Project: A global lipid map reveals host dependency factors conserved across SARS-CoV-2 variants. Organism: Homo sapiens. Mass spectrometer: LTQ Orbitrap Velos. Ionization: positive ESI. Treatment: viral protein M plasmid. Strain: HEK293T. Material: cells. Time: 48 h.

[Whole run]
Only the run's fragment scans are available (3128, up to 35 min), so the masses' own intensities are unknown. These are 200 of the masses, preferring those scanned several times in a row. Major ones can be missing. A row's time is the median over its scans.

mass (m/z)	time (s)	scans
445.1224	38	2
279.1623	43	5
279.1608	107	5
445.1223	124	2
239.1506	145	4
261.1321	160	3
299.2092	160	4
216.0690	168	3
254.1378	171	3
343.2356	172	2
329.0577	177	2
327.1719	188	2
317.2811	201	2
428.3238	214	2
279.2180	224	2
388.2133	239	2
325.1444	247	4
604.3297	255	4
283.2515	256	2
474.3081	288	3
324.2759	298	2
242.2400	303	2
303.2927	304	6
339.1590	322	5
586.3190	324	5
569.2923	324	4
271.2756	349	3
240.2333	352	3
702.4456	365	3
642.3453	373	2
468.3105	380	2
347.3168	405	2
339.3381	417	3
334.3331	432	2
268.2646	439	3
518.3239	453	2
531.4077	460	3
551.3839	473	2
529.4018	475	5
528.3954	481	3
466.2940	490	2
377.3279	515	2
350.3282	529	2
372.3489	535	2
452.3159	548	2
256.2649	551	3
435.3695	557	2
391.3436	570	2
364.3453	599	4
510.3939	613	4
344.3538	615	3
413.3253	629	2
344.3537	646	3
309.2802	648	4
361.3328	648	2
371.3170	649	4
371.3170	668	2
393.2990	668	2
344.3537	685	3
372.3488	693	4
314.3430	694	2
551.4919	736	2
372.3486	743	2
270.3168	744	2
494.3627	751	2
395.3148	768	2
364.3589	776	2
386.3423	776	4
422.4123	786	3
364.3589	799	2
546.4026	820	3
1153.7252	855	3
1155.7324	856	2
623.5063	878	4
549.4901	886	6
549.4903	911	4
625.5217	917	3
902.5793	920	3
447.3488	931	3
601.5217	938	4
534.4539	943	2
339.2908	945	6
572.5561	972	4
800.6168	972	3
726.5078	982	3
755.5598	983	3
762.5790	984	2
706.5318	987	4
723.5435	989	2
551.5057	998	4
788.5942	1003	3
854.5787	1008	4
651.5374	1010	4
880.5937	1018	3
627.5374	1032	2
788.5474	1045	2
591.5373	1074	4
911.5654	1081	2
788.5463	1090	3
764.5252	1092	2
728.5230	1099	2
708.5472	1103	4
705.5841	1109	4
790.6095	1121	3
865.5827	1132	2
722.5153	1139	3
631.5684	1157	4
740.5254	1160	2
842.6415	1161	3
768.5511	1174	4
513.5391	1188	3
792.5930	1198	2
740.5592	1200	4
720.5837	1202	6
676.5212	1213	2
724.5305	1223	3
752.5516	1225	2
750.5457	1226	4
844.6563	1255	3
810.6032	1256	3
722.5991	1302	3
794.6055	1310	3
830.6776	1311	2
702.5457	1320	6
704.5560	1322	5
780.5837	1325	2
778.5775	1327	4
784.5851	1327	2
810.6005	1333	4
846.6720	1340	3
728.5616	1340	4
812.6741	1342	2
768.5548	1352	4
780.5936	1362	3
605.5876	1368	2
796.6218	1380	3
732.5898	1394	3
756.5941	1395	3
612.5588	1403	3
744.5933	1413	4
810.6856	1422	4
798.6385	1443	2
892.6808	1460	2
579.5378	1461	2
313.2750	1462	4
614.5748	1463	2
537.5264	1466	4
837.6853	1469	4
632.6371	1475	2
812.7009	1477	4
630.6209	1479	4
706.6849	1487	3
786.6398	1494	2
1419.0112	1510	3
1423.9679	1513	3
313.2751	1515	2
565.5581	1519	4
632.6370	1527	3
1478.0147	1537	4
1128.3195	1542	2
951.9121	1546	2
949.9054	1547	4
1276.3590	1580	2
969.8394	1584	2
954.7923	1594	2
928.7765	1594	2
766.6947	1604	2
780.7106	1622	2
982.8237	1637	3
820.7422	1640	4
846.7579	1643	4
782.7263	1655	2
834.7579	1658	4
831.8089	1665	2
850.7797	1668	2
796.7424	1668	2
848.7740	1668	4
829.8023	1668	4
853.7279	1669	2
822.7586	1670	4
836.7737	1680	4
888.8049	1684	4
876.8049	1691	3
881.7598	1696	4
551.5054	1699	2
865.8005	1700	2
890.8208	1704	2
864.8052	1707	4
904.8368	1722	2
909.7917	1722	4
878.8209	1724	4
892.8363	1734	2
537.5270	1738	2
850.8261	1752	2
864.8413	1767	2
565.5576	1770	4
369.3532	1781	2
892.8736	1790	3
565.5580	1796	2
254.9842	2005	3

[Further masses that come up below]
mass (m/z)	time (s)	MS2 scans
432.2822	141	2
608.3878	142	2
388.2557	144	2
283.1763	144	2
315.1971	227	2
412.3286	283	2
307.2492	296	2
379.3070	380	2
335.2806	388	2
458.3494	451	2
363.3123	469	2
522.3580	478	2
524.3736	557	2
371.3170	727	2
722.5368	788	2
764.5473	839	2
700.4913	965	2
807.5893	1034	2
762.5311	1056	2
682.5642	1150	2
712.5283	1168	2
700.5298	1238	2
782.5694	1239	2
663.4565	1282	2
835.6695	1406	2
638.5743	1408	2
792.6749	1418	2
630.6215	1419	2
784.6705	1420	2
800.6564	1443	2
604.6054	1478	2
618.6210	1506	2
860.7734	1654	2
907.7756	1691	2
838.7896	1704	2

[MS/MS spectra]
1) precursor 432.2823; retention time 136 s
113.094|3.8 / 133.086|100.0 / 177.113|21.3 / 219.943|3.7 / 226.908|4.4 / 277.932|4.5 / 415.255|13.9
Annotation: Nonaethylene glycol, OCCOCCOCCOCCOCCOCCOCCOCCOCCO; C18H38O10, [M+NH4]+. No standard was run. Likely class: Organooxygen compounds.
Peaks:
  m/z 415.255 C18H39O10+ (NH3 lost)
  m/z 177.113 C8H17O4+ (piece *CCOCCOCCOCCO)
  m/z 133.086 C6H13O3+ (piece *CCOCCOCCO)
Ranked candidates for C18H38O10 [M+NH4]+:
  Nonaethylene glycol, OCCOCCOCCOCCOCCOCCOCCOCCOCCO (90%)
  none of these (10%)

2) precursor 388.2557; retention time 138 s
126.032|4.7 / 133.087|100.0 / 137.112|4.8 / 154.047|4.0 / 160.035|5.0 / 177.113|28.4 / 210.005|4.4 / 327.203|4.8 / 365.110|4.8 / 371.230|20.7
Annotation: [M+NH4]+ of C16H34O9, probably Octaethylene glycol, OCCOCCOCCOCCOCCOCCOCCOCCO. Likely class: Organooxygen compounds.
Peaks:
  m/z 371.230 C16H35O9+ (NH3 lost)
  m/z 327.203 C14H31O8+ (piece *OCCOCCOCCOCCOCCOCCOCCO)
  m/z 177.113 C8H17O4+ (piece *CCOCCOCCOCCO)
  m/z 133.087 C6H13O3+ (piece *CCOCCOCCO)
Ranked candidates for C16H34O9 [M+NH4]+:
  Octaethylene glycol, OCCOCCOCCOCCOCCOCCOCCOCCO (90%)
  none of these (10%)

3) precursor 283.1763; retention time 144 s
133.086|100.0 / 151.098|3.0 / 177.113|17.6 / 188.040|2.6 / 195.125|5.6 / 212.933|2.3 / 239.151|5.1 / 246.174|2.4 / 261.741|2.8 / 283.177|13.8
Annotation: Hexaethylene glycol, OCCOCCOCCOCCOCCOCCO; C12H26O7, [M+H]+. No standard was run. Likely class: Organooxygen compounds.
Peaks:
  m/z 283.177 C12H27O7+ (precursor)
  m/z 239.151 C10H23O6+ (C2H4O lost)
  m/z 177.113 C8H17O4+ (piece *CCOCCOCCOCCO)
  m/z 133.086 C6H13O3+ (piece *CCOCCOCCO)
Ranked candidates for C12H26O7 [M+H]+:
  Hexaethylene glycol, OCCOCCOCCOCCOCCOCCO (96%)
  none of these (4%)

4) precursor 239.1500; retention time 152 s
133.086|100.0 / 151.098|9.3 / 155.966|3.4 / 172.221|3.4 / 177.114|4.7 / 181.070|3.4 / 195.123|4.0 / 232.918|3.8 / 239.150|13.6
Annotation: pentaethylene glycol, OCCOCCOCCOCCOCCO; C10H22O6, [M+H]+. No standard was run. Likely class: Organooxygen compounds.
Peaks:
  m/z 239.150 C10H23O6+ (precursor)
  m/z 195.123 C8H19O5+ (C2H4O lost)
  m/z 177.114 C8H17O4+ (piece *CCOCCOCCOCCO)
  m/z 151.098 C6H15O4+ (piece *OCCOCCOCCO)
  m/z 133.086 C6H13O3+ (piece *CCOCCOCCO)
Ranked candidates for C10H22O6 [M+H]+:
  pentaethylene glycol, OCCOCCOCCOCCOCCO (93%)
  none of these (7%)

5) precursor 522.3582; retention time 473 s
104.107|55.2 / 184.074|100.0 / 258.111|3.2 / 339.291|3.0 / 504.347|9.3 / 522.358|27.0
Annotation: LPC 18:1, C26H52NO7P, [M+H]+; lysophosphatidylcholine by its class-specific fragments. Double-bond position and branching are not determined.
Peaks:
  m/z 522.358 C26H53NO7P+ (precursor)
  m/z 504.347 C26H51NO6P+ (H2O lost)
  m/z 184.074 C5H15NO4P+
  m/z 104.107 C5H14NO+

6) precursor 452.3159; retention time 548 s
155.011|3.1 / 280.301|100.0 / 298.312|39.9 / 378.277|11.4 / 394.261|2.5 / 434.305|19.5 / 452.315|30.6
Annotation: Tentatively the lipid LPE O-17:1 (C22H46NO6P, [M+H]+).
Peaks:
  m/z 452.315 C22H47NO6P+ (precursor)
  m/z 434.305 C22H45NO5P+ (H2O lost)
  m/z 378.277 C19H41NO4P+ (C3H6O2 lost)
  m/z 298.312 C19H40NO+ (C3H7O5P lost)
  m/z 280.301 C19H38N+ (C3H9O6P lost)

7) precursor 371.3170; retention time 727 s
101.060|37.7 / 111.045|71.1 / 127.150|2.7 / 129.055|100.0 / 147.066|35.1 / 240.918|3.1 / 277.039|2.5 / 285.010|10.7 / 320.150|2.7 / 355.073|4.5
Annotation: [M+H]+ of C22H42O4, probably Di(2-ethylhexyl) adipate, CCCCC(CC)COC(=O)CCCCC(=O)OCC(CC)CCCC.
Peaks:
  m/z 147.066 C6H11O4+
  m/z 129.055 C6H9O3+
  m/z 111.045 C6H7O2+
  m/z 101.060 C5H9O2+
Ranked candidates for C22H42O4 [M+H]+:
  Di(2-ethylhexyl) adipate, CCCCC(CC)COC(=O)CCCCC(=O)OCC(CC)CCCC (76%)
  Dioctyl adipate, CCCCCCCCOC(=O)CCCCC(=O)OCCCCCCCC (7%)
  none of these (17%)

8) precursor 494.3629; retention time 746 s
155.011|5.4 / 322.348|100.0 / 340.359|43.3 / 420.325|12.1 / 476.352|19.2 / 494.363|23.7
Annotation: Lipid LPE O-20:1 (C25H52NO6P, [M+H]+); chains and positions are not fixed.
Peaks:
  m/z 494.363 C25H53NO6P+ (precursor)
  m/z 476.352 C25H51NO5P+ (H2O lost)
  m/z 420.325 C22H47NO4P+ (C3H6O2 lost)
  m/z 340.359 C22H46NO+ (C3H7O5P lost)
  m/z 322.348 C22H44N+ (C3H9O6P lost)
  m/z 155.011 C3H8O5P+

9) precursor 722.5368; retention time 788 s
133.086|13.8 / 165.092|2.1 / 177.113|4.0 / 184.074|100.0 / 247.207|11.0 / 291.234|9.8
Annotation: Likely the lipid PS O-32:0 (C38H76NO9P, [M+H]+).
Peaks:
  m/z 291.234 C19H31O2+
  m/z 247.207 C17H27O+
  m/z 184.074 C5H15NO4P+

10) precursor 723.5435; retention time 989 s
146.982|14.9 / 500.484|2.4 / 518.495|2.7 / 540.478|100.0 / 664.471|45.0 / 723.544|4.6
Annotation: Lipid SM 34:2;O2 (C39H77N2O6P, [M+Na]+); chains and positions are not fixed.
Peaks:
  m/z 723.544 C39H77N2NaO6P+ (precursor)
  m/z 664.471 C36H68NNaO6P+ (C3H9N lost)
  m/z 540.478 C34H63NNaO2+ (C5H14NO4P lost)
  m/z 146.982 C2H5NaO4P+

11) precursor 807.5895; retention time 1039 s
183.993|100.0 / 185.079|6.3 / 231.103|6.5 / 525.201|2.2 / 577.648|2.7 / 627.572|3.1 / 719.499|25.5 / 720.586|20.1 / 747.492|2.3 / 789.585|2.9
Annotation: Likely the lipid PC 34:2;O2 (C42H80NO10P, [M+NH4]+). This scan alone may not settle the call.
Peaks:
  m/z 719.499 C37H72N2O9P+ (C5H12O lost)
  m/z 231.103 C14H15O3+
  m/z 183.993 C7H5O4P+•

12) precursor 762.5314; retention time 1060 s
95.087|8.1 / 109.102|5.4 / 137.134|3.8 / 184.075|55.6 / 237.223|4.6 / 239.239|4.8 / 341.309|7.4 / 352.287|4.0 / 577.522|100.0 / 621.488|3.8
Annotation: [M+H]+ of PS 34:1, C40H76NO10P (rule-based lipid annotation).
Peaks:
  m/z 577.522 C37H69O4+ (C3H8NO6P lost)
  m/z 352.287 C21H38NO3+
  m/z 109.102 C8H13+
  m/z 95.087 C7H11+

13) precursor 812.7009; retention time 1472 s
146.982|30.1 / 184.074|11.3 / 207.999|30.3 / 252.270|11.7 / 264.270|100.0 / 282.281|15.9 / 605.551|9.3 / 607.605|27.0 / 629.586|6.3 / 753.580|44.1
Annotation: Fragments are those of a hexosylceramide. Mass fits HexCer 18:1;O2/24:0, C48H93NO8, as [M+H]+. Double-bond positions are not determined.
Peaks:
  m/z 607.605 C40H79O3+
  m/z 605.551 C39H73O4+
  m/z 282.281 C18H36NO+
  m/z 264.270 C18H34N+
  m/z 252.270 C17H34N+

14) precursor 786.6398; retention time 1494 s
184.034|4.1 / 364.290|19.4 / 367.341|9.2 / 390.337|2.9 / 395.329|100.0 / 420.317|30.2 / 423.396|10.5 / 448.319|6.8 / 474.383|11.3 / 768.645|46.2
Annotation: Likely the lipid PA O-42:3 (C45H85O7P, [M+NH4]+). This scan alone may not settle the call.
Peaks:
  m/z 395.329 C21H48O4P+

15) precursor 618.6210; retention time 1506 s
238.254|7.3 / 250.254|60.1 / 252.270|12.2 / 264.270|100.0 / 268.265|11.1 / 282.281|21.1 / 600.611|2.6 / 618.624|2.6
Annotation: Level 3: Cer 41:1;O2 | C41H81NO3 | [M+H-H2O]+. Sum composition; the individual chains are not resolved.
Peaks:
  m/z 618.624 C41H80NO2+ (precursor)
  m/z 282.281 C18H36NO+
  m/z 268.265 C17H34NO+
  m/z 264.270 C18H34N+
  m/z 252.270 C17H34N+
  m/z 250.254 C17H32N+
  m/z 238.254 C16H32N+

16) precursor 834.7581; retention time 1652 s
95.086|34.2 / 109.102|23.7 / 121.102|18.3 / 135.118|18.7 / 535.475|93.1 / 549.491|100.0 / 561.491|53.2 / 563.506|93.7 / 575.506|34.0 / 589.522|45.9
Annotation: Lipid: TG 49:2 (C52H96O6, [M+NH4]+).
Peaks:
  m/z 589.522 C38H69O4+
  m/z 575.506 C37H67O4+
  m/z 563.506 C36H67O4+
  m/z 561.491 C36H65O4+
  m/z 549.491 C35H65O4+
  m/z 535.475 C34H63O4+
  m/z 135.118 C10H15+
  m/z 121.102 C9H13+
  m/z 109.102 C8H13+
  m/z 95.086 C7H11+

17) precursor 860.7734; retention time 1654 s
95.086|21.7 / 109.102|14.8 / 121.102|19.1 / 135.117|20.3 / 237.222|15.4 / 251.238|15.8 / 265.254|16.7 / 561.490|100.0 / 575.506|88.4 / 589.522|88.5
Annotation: Level 3: TG 51:3 | C54H98O6 | [M+NH4]+.
Peaks:
  m/z 589.522 C38H69O4+
  m/z 575.506 C37H67O4+
  m/z 561.490 C36H65O4+
  m/z 265.254 C18H33O+
  m/z 251.238 C17H31O+
  m/z 237.222 C16H29O+
  m/z 135.117 C10H15+
  m/z 121.102 C9H13+
  m/z 109.102 C8H13+
  m/z 95.086 C7H11+

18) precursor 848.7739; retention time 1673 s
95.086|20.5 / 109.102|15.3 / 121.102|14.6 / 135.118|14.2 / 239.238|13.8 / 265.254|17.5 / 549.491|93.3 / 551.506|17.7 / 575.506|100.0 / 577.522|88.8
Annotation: Lipid: TG 50:2 (C53H98O6, [M+NH4]+).
Peaks:
  m/z 577.522 C37H69O4+
  m/z 575.506 C37H67O4+
  m/z 551.506 C35H67O4+
  m/z 549.491 C35H65O4+
  m/z 265.254 C18H33O+
  m/z 239.238 C16H31O+
  m/z 135.118 C10H15+
  m/z 121.102 C9H13+
  m/z 109.102 C8H13+
  m/z 95.086 C7H11+

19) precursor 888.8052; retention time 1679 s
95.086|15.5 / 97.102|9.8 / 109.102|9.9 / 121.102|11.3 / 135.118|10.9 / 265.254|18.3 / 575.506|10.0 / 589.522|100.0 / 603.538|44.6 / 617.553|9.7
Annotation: Level 3: TG 53:3 | C56H102O6 | [M+NH4]+.
Peaks:
  m/z 617.553 C40H73O4+
  m/z 603.538 C39H71O4+
  m/z 589.522 C38H69O4+
  m/z 575.506 C37H67O4+
  m/z 265.254 C18H33O+
  m/z 135.118 C10H15+
  m/z 121.102 C9H13+
  m/z 109.102 C8H13+
  m/z 97.102 C7H13+
  m/z 95.086 C7H11+

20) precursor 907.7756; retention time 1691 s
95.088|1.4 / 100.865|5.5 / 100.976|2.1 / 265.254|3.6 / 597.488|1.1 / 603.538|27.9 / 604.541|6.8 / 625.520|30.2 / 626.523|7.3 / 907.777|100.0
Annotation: Level 3: C57H104O6 | [M+Na]+ | TG 54:3 or isomer. Sum composition; the individual chains are not resolved.
Peaks:
  m/z 907.777 C57H104NaO6+ (precursor)
  m/z 603.538 C39H71O4+
  m/z 265.254 C18H33O+

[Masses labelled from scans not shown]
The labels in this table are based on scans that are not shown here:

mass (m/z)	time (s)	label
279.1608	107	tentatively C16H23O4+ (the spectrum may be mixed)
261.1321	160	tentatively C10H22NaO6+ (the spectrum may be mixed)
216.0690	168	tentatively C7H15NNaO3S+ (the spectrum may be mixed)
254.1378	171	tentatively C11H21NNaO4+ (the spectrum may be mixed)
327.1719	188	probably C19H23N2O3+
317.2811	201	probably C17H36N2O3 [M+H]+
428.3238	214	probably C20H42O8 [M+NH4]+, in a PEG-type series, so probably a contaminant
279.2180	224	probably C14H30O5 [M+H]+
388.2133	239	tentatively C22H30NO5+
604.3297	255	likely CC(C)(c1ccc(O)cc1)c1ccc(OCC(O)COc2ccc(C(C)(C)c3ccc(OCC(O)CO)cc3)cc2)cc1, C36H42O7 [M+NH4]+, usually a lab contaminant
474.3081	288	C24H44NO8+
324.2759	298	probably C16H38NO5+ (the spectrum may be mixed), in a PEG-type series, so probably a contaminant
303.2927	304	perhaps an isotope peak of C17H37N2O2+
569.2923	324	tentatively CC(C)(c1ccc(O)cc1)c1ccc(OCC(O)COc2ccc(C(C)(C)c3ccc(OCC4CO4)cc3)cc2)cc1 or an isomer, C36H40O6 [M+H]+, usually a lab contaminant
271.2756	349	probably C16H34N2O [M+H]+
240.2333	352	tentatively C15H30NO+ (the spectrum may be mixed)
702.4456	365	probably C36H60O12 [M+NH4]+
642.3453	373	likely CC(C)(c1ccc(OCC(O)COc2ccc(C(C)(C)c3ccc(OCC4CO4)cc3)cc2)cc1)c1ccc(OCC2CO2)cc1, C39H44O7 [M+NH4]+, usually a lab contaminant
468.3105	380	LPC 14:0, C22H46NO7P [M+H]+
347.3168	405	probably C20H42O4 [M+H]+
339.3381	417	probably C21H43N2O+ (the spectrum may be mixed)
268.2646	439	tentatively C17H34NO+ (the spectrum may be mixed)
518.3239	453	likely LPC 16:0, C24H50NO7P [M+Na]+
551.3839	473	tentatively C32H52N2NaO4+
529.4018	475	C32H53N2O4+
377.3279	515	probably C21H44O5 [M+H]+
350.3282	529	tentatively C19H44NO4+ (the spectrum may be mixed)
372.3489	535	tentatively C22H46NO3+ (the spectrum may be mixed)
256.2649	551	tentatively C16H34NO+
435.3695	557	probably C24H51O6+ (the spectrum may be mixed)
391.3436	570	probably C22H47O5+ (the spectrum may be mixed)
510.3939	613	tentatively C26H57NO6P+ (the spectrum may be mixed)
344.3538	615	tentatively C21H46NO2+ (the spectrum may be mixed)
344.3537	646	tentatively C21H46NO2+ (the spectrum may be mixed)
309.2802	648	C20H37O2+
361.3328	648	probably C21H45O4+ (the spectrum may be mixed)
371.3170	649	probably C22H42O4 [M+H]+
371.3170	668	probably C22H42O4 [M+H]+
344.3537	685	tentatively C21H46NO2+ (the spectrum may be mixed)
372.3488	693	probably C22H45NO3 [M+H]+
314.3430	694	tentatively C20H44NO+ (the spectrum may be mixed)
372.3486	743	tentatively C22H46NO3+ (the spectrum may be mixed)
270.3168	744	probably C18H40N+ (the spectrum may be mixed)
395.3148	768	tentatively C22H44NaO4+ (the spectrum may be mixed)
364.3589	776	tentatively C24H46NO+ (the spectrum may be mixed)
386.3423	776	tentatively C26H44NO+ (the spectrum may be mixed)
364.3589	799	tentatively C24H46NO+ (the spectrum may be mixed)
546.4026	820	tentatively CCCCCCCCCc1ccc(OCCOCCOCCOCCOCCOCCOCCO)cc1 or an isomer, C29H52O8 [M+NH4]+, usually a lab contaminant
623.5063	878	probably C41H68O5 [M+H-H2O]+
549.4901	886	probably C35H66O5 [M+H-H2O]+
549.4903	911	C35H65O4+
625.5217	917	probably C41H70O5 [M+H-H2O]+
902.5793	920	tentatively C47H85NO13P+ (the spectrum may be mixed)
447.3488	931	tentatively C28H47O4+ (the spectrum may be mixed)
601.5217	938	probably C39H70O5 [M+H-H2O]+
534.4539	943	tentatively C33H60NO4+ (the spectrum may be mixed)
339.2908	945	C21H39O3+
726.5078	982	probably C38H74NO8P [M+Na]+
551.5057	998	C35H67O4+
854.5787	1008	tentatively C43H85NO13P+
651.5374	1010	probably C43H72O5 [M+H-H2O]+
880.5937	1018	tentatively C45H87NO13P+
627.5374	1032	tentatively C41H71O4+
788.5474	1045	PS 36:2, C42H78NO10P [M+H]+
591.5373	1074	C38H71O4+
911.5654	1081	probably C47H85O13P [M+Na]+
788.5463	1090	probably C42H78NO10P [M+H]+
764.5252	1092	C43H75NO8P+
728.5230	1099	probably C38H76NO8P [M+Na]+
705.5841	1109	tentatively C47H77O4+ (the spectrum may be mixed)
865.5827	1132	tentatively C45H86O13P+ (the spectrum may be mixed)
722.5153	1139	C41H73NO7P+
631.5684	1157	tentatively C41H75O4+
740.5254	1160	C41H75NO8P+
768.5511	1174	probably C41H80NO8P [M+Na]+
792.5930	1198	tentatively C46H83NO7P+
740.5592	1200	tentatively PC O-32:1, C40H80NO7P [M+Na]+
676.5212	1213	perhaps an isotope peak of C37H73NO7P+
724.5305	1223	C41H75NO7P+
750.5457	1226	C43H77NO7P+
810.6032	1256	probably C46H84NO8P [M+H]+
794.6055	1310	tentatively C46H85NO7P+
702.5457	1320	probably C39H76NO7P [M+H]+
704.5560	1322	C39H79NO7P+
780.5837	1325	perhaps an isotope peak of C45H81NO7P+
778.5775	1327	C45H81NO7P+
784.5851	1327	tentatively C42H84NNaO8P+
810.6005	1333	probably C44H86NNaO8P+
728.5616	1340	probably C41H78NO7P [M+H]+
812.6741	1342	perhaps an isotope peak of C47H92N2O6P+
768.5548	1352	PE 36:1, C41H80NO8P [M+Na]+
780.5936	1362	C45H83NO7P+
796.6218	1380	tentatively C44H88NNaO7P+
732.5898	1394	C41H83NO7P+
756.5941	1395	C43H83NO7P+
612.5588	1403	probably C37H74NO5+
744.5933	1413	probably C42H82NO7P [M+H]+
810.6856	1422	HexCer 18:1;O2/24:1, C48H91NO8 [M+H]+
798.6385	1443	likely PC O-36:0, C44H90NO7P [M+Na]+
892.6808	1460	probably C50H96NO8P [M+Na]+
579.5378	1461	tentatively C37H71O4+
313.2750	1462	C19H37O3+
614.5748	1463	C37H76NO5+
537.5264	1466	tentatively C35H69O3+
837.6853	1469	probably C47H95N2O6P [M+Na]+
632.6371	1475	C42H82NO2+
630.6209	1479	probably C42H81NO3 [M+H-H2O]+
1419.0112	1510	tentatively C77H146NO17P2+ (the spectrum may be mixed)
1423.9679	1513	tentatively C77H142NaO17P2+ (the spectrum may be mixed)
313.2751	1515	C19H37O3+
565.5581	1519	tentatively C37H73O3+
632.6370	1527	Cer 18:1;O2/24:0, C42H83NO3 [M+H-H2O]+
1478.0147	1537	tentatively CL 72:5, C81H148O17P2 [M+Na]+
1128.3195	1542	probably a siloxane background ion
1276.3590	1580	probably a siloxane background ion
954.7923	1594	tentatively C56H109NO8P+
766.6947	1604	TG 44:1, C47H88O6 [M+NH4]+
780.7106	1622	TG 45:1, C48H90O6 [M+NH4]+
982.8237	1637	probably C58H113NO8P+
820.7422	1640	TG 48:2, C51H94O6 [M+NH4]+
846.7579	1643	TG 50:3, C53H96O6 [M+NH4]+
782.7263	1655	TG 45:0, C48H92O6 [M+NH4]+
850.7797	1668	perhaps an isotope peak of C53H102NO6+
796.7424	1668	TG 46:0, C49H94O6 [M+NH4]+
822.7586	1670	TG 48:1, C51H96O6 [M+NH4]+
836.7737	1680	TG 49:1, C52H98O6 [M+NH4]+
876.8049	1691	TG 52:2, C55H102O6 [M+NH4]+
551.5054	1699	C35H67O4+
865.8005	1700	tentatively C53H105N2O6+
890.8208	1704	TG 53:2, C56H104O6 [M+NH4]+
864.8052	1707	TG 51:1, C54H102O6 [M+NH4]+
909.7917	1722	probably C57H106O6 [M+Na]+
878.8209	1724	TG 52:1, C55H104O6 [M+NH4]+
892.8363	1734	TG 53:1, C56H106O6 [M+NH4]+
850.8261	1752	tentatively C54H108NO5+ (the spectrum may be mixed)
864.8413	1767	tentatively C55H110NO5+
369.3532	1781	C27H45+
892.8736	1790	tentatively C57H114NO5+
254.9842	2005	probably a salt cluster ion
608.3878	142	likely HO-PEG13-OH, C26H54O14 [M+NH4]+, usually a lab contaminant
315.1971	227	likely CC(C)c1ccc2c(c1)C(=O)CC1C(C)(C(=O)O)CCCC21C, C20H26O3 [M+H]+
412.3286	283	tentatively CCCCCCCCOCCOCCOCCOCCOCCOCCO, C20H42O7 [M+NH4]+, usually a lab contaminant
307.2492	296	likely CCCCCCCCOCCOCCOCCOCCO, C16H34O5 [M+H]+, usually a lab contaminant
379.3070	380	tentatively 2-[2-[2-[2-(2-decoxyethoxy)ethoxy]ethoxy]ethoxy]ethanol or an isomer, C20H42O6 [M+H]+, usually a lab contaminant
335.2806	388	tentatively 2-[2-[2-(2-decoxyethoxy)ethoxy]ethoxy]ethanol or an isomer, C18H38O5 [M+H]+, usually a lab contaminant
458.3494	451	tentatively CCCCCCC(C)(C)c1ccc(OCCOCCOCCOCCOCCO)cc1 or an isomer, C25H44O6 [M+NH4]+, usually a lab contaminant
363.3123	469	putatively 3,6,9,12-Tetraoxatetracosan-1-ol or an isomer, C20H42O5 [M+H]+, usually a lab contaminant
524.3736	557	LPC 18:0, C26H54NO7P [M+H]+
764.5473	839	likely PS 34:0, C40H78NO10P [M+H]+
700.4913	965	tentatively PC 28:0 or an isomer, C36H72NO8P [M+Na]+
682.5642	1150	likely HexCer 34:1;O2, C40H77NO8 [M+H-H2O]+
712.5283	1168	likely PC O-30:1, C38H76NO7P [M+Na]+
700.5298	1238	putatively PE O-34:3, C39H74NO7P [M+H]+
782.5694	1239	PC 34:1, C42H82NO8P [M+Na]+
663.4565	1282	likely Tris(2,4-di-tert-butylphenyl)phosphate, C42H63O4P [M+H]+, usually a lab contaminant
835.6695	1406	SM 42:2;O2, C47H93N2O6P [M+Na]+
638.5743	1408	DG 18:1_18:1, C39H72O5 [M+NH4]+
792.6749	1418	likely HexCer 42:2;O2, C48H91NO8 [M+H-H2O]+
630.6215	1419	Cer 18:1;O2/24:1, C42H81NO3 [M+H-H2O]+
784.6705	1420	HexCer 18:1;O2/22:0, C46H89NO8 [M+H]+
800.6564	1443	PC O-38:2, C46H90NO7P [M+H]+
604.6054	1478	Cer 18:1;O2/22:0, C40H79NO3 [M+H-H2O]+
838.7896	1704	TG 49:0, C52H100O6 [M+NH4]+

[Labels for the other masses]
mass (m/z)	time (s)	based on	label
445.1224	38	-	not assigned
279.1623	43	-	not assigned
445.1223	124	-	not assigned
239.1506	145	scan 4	pentaethylene glycol, C10H22O6 [M+H]+, usually a lab contaminant
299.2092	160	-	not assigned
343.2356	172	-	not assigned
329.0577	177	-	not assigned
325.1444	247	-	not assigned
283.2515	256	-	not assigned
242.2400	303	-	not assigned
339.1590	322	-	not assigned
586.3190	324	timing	probably [M+NH4]+ of the molecule that gives 569.2923 (C36H40O6), usually a lab contaminant
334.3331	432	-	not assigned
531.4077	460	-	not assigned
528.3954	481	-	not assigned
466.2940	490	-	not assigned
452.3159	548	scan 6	tentatively LPE O-17:1, C22H46NO6P [M+H]+
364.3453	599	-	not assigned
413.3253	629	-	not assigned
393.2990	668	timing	probably [M+Na]+ of the molecule that gives 371.3170 (C22H42O4)
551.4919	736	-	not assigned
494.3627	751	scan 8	LPE O-20:1, C25H52NO6P [M+H]+
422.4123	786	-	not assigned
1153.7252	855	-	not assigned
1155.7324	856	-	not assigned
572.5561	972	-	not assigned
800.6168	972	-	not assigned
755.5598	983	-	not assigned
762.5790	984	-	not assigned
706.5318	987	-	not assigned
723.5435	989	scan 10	SM 34:2;O2, C39H77N2O6P [M+Na]+
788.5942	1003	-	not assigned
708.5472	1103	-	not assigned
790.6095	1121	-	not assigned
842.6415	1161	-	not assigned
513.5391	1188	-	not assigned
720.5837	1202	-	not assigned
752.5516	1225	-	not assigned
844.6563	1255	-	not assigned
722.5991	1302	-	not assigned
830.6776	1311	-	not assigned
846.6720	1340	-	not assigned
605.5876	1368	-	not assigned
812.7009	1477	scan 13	HexCer 18:1;O2/24:0, C48H93NO8 [M+H]+
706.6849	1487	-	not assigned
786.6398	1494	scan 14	likely PA O-42:3, C45H85O7P [M+NH4]+
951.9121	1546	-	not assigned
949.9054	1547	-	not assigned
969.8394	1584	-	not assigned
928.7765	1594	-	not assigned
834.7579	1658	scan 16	TG 49:2, C52H96O6 [M+NH4]+
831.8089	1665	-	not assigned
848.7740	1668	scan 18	TG 50:2, C53H98O6 [M+NH4]+
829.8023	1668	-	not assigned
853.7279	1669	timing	probably [M+Na]+ of the molecule that gives 848.7740 (TG 50:2)
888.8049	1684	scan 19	TG 53:3, C56H102O6 [M+NH4]+
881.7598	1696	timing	probably [M+Na]+ of the molecule that gives 876.8049 (TG 52:2)
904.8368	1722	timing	probably [M+NH4]+ of the molecule that gives 909.7917 (C57H106O6)
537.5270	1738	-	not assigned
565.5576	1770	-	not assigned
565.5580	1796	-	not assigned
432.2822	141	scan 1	Nonaethylene glycol, C18H38O10 [M+NH4]+, usually a lab contaminant
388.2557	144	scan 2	likely Octaethylene glycol, C16H34O9 [M+NH4]+, usually a lab contaminant
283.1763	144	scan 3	Hexaethylene glycol, C12H26O7 [M+H]+, usually a lab contaminant
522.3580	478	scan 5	LPC 18:1, C26H52NO7P [M+H]+
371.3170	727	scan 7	likely Di(2-ethylhexyl) adipate, C22H42O4 [M+H]+, usually a lab contaminant
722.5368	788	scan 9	likely PS O-32:0, C38H76NO9P [M+H]+
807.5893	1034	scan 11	likely PC 34:2;O2, C42H80NO10P [M+NH4]+
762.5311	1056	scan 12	PS 34:1, C40H76NO10P [M+H]+
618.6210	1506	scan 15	Cer 41:1;O2, C41H81NO3 [M+H-H2O]+
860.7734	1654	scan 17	TG 51:3, C54H98O6 [M+NH4]+
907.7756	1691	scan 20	tentatively TG 54:3 or an isomer, C57H104O6 [M+Na]+

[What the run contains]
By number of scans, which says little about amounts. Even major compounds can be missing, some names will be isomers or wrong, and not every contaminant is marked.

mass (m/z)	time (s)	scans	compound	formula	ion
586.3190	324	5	tentatively CC(C)(c1ccc(O)cc1)c1ccc(OCC(O)COc2ccc(C(C)(C)c3ccc(OCC4CO4)cc3)cc2)cc1 or an isomer, usually a lab contaminant	C36H40O6	probably [M+NH4]+
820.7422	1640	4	TG 48:2	C51H94O6	[M+NH4]+
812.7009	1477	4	HexCer 18:1;O2/24:0	C48H93NO8	[M+H]+
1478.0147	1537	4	tentatively CL 72:5	C81H148O17P2	[M+Na]+
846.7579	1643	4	TG 50:3	C53H96O6	[M+NH4]+
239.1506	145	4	pentaethylene glycol, usually a lab contaminant	C10H22O6	[M+H]+
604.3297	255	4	likely CC(C)(c1ccc(O)cc1)c1ccc(OCC(O)COc2ccc(C(C)(C)c3ccc(OCC(O)CO)cc3)cc2)cc1, usually a lab contaminant	C36H42O7	[M+NH4]+
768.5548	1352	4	PE 36:1	C41H80NO8P	[M+Na]+
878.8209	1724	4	TG 52:1	C55H104O6	[M+NH4]+
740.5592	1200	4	tentatively PC O-32:1	C40H80NO7P	[M+Na]+
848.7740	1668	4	TG 50:2	C53H98O6	[M+NH4]+
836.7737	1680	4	TG 49:1	C52H98O6	[M+NH4]+
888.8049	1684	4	TG 53:3	C56H102O6	[M+NH4]+
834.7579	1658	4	TG 49:2	C52H96O6	[M+NH4]+
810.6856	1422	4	HexCer 18:1;O2/24:1	C48H91NO8	[M+H]+
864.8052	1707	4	TG 51:1	C54H102O6	[M+NH4]+
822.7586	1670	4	TG 48:1	C51H96O6	[M+NH4]+
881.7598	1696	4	TG 52:2	C55H102O6	probably [M+Na]+
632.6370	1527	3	Cer 18:1;O2/24:0	C42H83NO3	[M+H-H2O]+
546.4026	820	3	tentatively CCCCCCCCCc1ccc(OCCOCCOCCOCCOCCOCCOCCO)cc1 or an isomer, usually a lab contaminant	C29H52O8	[M+NH4]+
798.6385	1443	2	likely PC O-36:0	C44H90NO7P	[M+Na]+
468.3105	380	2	LPC 14:0	C22H46NO7P	[M+H]+
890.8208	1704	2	TG 53:2	C56H104O6	[M+NH4]+
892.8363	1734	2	TG 53:1	C56H106O6	[M+NH4]+
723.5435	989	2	SM 34:2;O2	C39H77N2O6P	[M+Na]+
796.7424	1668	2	TG 46:0	C49H94O6	[M+NH4]+
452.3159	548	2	tentatively LPE O-17:1	C22H46NO6P	[M+H]+
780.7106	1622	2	TG 45:1	C48H90O6	[M+NH4]+
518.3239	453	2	likely LPC 16:0	C24H50NO7P	[M+Na]+
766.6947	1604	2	TG 44:1	C47H88O6	[M+NH4]+
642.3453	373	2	likely CC(C)(c1ccc(OCC(O)COc2ccc(C(C)(C)c3ccc(OCC4CO4)cc3)cc2)cc1)c1ccc(OCC2CO2)cc1, usually a lab contaminant	C39H44O7	[M+NH4]+
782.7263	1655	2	TG 45:0	C48H92O6	[M+NH4]+
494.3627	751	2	LPE O-20:1	C25H52NO6P	[M+H]+
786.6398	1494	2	likely PA O-42:3	C45H85O7P	[M+NH4]+
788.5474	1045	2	PS 36:2	C42H78NO10P	[M+H]+
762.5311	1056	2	PS 34:1	C40H76NO10P	[M+H]+
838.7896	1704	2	TG 49:0	C52H100O6	[M+NH4]+
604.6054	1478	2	Cer 18:1;O2/22:0	C40H79NO3	[M+H-H2O]+
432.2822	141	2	Nonaethylene glycol, usually a lab contaminant	C18H38O10	[M+NH4]+
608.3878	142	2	likely HO-PEG13-OH, usually a lab contaminant	C26H54O14	[M+NH4]+
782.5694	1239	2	PC 34:1	C42H82NO8P	[M+Na]+
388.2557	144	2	likely Octaethylene glycol, usually a lab contaminant	C16H34O9	[M+NH4]+
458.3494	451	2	tentatively CCCCCCC(C)(C)c1ccc(OCCOCCOCCOCCOCCO)cc1 or an isomer, usually a lab contaminant	C25H44O6	[M+NH4]+
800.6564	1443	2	PC O-38:2	C46H90NO7P	[M+H]+
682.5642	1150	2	likely HexCer 34:1;O2	C40H77NO8	[M+H-H2O]+
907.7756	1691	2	tentatively TG 54:3 or an isomer	C57H104O6	[M+Na]+
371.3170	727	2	likely Di(2-ethylhexyl) adipate, usually a lab contaminant	C22H42O4	[M+H]+
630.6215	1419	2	Cer 18:1;O2/24:1	C42H81NO3	[M+H-H2O]+
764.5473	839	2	likely PS 34:0	C40H78NO10P	[M+H]+
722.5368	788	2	likely PS O-32:0	C38H76NO9P	[M+H]+
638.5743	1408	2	DG 18:1_18:1	C39H72O5	[M+NH4]+
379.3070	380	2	tentatively 2-[2-[2-[2-(2-decoxyethoxy)ethoxy]ethoxy]ethoxy]ethanol or an isomer, usually a lab contaminant	C20H42O6	[M+H]+
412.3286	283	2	tentatively CCCCCCCCOCCOCCOCCOCCOCCOCCO, usually a lab contaminant	C20H42O7	[M+NH4]+
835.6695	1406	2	SM 42:2;O2	C47H93N2O6P	[M+Na]+
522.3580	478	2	LPC 18:1	C26H52NO7P	[M+H]+
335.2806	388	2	tentatively 2-[2-[2-(2-decoxyethoxy)ethoxy]ethoxy]ethanol or an isomer, usually a lab contaminant	C18H38O5	[M+H]+
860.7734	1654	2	TG 51:3	C54H98O6	[M+NH4]+
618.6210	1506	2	Cer 41:1;O2	C41H81NO3	[M+H-H2O]+
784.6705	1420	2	HexCer 18:1;O2/22:0	C46H89NO8	[M+H]+
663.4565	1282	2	likely Tris(2,4-di-tert-butylphenyl)phosphate, usually a lab contaminant	C42H63O4P	[M+H]+
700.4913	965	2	tentatively PC 28:0 or an isomer	C36H72NO8P	[M+Na]+
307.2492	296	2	likely CCCCCCCCOCCOCCOCCOCCO, usually a lab contaminant	C16H34O5	[M+H]+
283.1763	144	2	Hexaethylene glycol, usually a lab contaminant	C12H26O7	[M+H]+
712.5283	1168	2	likely PC O-30:1	C38H76NO7P	[M+Na]+
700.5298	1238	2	putatively PE O-34:3	C39H74NO7P	[M+H]+
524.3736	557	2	LPC 18:0	C26H54NO7P	[M+H]+
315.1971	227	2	likely CC(C)c1ccc2c(c1)C(=O)CC1C(C)(C(=O)O)CCCC21C	C20H26O3	[M+H]+
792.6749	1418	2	likely HexCer 42:2;O2	C48H91NO8	[M+H-H2O]+
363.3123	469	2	putatively 3,6,9,12-Tetraoxatetracosan-1-ol or an isomer, usually a lab contaminant	C20H42O5	[M+H]+
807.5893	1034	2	likely PC 34:2;O2	C42H80NO10P	[M+NH4]+